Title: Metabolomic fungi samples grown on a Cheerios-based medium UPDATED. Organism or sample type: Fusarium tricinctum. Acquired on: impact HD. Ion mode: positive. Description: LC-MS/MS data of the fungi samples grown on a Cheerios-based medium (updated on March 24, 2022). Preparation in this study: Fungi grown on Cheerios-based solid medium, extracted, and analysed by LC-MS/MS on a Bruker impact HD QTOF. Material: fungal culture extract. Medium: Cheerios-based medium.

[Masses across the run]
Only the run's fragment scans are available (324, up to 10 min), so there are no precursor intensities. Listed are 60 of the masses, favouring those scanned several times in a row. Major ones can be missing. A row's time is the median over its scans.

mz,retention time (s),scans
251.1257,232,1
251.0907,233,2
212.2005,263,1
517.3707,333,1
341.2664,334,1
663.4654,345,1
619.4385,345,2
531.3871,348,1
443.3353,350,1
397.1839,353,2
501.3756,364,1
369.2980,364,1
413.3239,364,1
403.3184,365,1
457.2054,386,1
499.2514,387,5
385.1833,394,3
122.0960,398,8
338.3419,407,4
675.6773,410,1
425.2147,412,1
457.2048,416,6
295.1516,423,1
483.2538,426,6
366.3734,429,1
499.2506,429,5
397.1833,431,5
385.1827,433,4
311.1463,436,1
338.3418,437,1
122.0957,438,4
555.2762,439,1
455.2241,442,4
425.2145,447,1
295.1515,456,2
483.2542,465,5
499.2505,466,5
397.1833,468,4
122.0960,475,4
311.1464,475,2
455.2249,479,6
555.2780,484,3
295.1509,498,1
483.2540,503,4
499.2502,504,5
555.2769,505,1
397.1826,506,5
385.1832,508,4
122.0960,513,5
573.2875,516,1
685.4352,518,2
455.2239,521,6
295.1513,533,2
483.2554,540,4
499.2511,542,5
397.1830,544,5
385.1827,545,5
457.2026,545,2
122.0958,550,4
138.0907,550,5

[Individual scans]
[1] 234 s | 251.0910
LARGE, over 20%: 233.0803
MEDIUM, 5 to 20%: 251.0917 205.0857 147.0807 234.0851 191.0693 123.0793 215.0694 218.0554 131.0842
Likely Citrinin, CC1=C2C(=COC(C)C2C)C(=O)C(C(=O)O)=C1O or a close isomer (C13H14O5, [M+H]+). Class: Benzopyrans.
Chance of each structure for C13H14O5 [M+H]+: Citrinin, CC1=C2C(=COC(C)C2C)C(=O)C(C(=O)O)=C1O: 49%; something else: 51%
Annotated peaks: 251.0917 C13H15O5+ precursor; 233.0803 C13H13O4+; 215.0694 C13H11O3+; 205.0857 C12H13O3+; 191.0693 C11H11O3+; 147.0807 C10H11O+; 131.0842 C10H11+; 123.0793 C8H11O+

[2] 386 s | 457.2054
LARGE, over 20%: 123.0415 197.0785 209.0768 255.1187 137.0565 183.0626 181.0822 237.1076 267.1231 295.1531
Likely formula C20H34O10 ([M+Na]+, ion C20H34NaO10+). A better scan would help confirm this.

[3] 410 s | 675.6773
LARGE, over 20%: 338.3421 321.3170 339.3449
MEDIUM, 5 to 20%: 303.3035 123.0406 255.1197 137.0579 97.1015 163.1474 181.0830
A weak lead: FA 22:1 amide, C22H43NO, [2M+H]+. This ion alone may not settle the call.
Annotated peaks: 338.3421 C22H44NO+; 303.3035 C22H39+; 163.1474 C12H19+; 97.1015 C7H13+

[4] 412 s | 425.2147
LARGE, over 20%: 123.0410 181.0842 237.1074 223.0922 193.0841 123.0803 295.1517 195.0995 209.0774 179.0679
Likely formula C20H34O8 ([M+Na]+, ion C20H34NaO8+).
Annotated peaks: 123.0803 C8H11O+

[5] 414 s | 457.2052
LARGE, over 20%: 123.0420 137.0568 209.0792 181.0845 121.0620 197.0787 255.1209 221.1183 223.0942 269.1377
Likely formula C20H34O10 ([M+Na]+, ion C20H34NaO10+). A better scan would help confirm this.
Annotated peaks: 269.1377 C14H21O5+; 221.1183 C13H17O3+

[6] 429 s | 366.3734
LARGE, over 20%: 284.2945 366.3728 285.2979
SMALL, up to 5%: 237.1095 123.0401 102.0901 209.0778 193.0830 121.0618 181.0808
Likely formula C24H47NO ([M+H]+, ion C24H48NO+). A better scan would help confirm this.
Annotated peaks: 366.3728 C24H48NO+ precursor; 284.2945 C18H38NO+

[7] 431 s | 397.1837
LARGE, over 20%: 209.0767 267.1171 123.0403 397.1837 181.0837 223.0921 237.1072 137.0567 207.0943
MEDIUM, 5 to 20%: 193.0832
Likely formula C18H30O8 ([M+Na]+, ion C18H30NaO8+). A better scan would help confirm this.

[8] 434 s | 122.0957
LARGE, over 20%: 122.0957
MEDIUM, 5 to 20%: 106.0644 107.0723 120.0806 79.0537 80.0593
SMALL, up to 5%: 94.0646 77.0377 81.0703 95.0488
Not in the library, but it fragments like 3,5-Dimethylpyridine (Cc1cncc(C)c1) offset by +14.0157 = +CH2. Likely C8H11N, observed as [M+H]+. Probably one more CH2 (methylated form or homolog); the site is not known. The formula is firmer than the structure.
Annotated peaks: 122.0957 C8H12N+ precursor; 107.0723 C7H9N+•; 106.0644 C7H8N+; 94.0646 C6H8N+; 81.0703 C6H9+; 79.0537 C6H7+; 77.0377 C6H5+

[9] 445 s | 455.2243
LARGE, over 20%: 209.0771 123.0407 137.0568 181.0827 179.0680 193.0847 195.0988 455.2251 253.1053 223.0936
Likely formula C21H36O9 ([M+Na]+, ion C21H36NaO9+). A better scan would help confirm this.

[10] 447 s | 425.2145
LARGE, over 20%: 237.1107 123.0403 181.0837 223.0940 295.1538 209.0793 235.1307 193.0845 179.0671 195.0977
Likely formula C20H34O8 ([M+Na]+, ion C20H34NaO8+).

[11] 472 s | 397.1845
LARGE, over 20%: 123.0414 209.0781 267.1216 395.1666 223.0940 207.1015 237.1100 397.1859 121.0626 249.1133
Likely formula C18H30O8 ([M+Na]+, ion C18H30NaO8+). A better scan would help confirm this.
Annotated peaks: 397.1859 C18H30NaO8+ precursor; 207.1015 C12H15O3+

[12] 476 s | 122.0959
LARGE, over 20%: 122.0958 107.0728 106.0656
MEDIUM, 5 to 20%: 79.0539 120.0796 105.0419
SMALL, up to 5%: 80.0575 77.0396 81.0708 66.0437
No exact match. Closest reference: 3,5-Dimethylpyridine, Cc1cncc(C)c1 ([M+H]+ 108.0808), shifted by +14.0157 (+CH2). So [M+H]+ of C8H11N. Probably one more CH2 (methylated form or homolog); the site is not known. Treat the relationship as a lead only.
Annotated peaks: 122.0958 C8H12N+ precursor; 107.0728 C7H9N+•; 106.0656 C7H8N+; 81.0708 C6H9+; 79.0539 C6H7+; 77.0396 C6H5+

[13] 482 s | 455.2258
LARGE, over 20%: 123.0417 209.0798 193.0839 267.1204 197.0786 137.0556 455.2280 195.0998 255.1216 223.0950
Likely formula C21H36O9 ([M+Na]+, ion C21H36NaO9+).

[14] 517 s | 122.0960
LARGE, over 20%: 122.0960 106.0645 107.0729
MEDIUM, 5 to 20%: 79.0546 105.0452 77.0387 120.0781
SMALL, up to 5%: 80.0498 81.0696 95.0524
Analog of 3,5-Dimethylpyridine (Cc1cncc(C)c1); mass difference +14.0157, +CH2. Likely C8H11N, observed as [M+H]+. Probably one more CH2 (methylated form or homolog); the site is not known. The scaffold is a hypothesis.
Annotated peaks: 122.0960 C8H12N+ precursor; 107.0729 C7H9N+•; 106.0645 C7H8N+; 81.0696 C6H9+; 80.0498 C5H6N+; 79.0546 C6H7+; 77.0387 C6H5+

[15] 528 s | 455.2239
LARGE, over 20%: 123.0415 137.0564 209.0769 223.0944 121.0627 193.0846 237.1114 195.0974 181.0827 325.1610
Likely formula C21H36O9 ([M+Na]+, ion C21H36NaO9+). A better scan would help confirm this.
Annotated peaks: 325.1610 C15H26NaO6+

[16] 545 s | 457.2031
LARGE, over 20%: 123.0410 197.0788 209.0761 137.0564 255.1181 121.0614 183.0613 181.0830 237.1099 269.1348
Likely formula C20H34O10 ([M+Na]+, ion C20H34NaO10+).
Annotated peaks: 269.1348 C12H22NaO5+

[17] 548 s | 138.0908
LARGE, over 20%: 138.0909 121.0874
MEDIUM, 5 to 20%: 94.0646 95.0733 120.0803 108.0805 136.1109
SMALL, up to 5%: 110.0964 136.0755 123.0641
Likely formula C8H11NO ([M+H]+, ion C8H12NO+).
Annotated peaks: 138.0909 C8H12NO+ precursor; 121.0874 C8H11N+•; 120.0803 C8H10N+; 110.0964 C7H12N+; 108.0805 C7H10N+; 94.0646 C6H8N+

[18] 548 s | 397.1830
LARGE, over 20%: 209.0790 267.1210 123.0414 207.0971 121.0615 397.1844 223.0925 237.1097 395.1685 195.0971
Likely formula C18H30O8 ([M+Na]+, ion C18H30NaO8+). A better scan would help confirm this.

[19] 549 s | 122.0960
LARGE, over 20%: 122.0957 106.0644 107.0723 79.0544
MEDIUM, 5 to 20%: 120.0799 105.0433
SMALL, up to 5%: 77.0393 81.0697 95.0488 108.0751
Likely formula C8H11N ([M+H]+, ion C8H12N+).
Chance of each structure for C8H11N [M+H]+: 2,4,6-Trimethylpyridine, Cc1cc(C)nc(C)c1: 21%; 3,5-Xylidine, Cc1cc(C)cc(N)c1: 4%; 2,3-Xylidine, Cc1cccc(N)c1C: 3%; 2,4-Dimethylaniline, Cc1ccc(N)c(C)c1: 3%; something else: 69%
Annotated peaks: 122.0957 C8H12N+ precursor; 107.0723 C7H9N+•; 106.0644 C7H8N+; 81.0697 C6H9+; 79.0544 C6H7+; 77.0393 C6H5+

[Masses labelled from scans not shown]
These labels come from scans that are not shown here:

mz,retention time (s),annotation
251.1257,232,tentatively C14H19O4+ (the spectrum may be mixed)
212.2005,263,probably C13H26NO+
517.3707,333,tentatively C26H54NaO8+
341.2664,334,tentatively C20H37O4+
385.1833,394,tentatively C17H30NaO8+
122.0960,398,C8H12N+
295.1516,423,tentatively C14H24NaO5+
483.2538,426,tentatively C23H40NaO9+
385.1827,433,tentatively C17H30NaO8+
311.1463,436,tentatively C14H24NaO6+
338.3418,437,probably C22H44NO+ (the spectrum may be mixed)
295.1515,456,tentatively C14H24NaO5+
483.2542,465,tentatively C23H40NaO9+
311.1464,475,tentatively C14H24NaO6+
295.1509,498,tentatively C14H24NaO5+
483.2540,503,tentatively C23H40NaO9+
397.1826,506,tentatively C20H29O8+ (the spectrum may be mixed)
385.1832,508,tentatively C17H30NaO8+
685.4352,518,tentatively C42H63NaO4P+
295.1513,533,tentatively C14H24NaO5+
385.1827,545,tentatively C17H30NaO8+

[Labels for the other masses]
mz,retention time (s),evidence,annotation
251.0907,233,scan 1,"likely Citrinin or an isomer, C13H14O5 [M+H]+"
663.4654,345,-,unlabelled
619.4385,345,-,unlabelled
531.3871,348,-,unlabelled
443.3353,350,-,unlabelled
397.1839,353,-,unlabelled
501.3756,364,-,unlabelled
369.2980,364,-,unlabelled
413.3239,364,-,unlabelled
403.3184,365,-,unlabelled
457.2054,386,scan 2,probably C20H34O10 [M+Na]+
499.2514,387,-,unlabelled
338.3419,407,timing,"probably [M+H]+ of the molecule that gives 675.6773 (tentatively FA 22:1 amide), usually a lab contaminant"
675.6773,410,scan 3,"tentatively FA 22:1 amide, C22H43NO [2M+H]+, usually a lab contaminant"
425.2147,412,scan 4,probably C20H34O8 [M+Na]+
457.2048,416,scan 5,probably C20H34O10 [M+Na]+
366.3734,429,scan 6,probably C24H47NO [M+H]+
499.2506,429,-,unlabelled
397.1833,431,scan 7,probably C18H30O8 [M+Na]+
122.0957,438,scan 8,probably C8H11N [M+H]+
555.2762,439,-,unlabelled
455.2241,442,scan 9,probably C21H36O9 [M+Na]+
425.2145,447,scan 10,probably C20H34O8 [M+Na]+
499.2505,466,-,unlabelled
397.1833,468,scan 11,probably C18H30O8 [M+Na]+
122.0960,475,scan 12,probably C8H11N [M+H]+
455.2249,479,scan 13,probably C21H36O9 [M+Na]+
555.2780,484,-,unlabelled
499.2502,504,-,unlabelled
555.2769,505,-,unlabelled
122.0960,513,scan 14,probably C8H11N [M+H]+
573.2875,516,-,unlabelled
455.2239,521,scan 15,probably C21H36O9 [M+Na]+
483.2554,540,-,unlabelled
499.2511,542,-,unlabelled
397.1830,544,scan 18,probably C18H30O8 [M+Na]+
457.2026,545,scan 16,probably C20H34O10 [M+Na]+
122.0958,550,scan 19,probably C8H11N [M+H]+
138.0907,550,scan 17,probably C8H11NO [M+H]+

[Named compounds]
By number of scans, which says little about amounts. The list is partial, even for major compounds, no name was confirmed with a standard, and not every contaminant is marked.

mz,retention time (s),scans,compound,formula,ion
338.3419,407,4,"tentatively FA 22:1 amide, usually a lab contaminant",C22H43NO,probably [M+H]+
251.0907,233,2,likely Citrinin or an isomer,C13H14O5,[M+H]+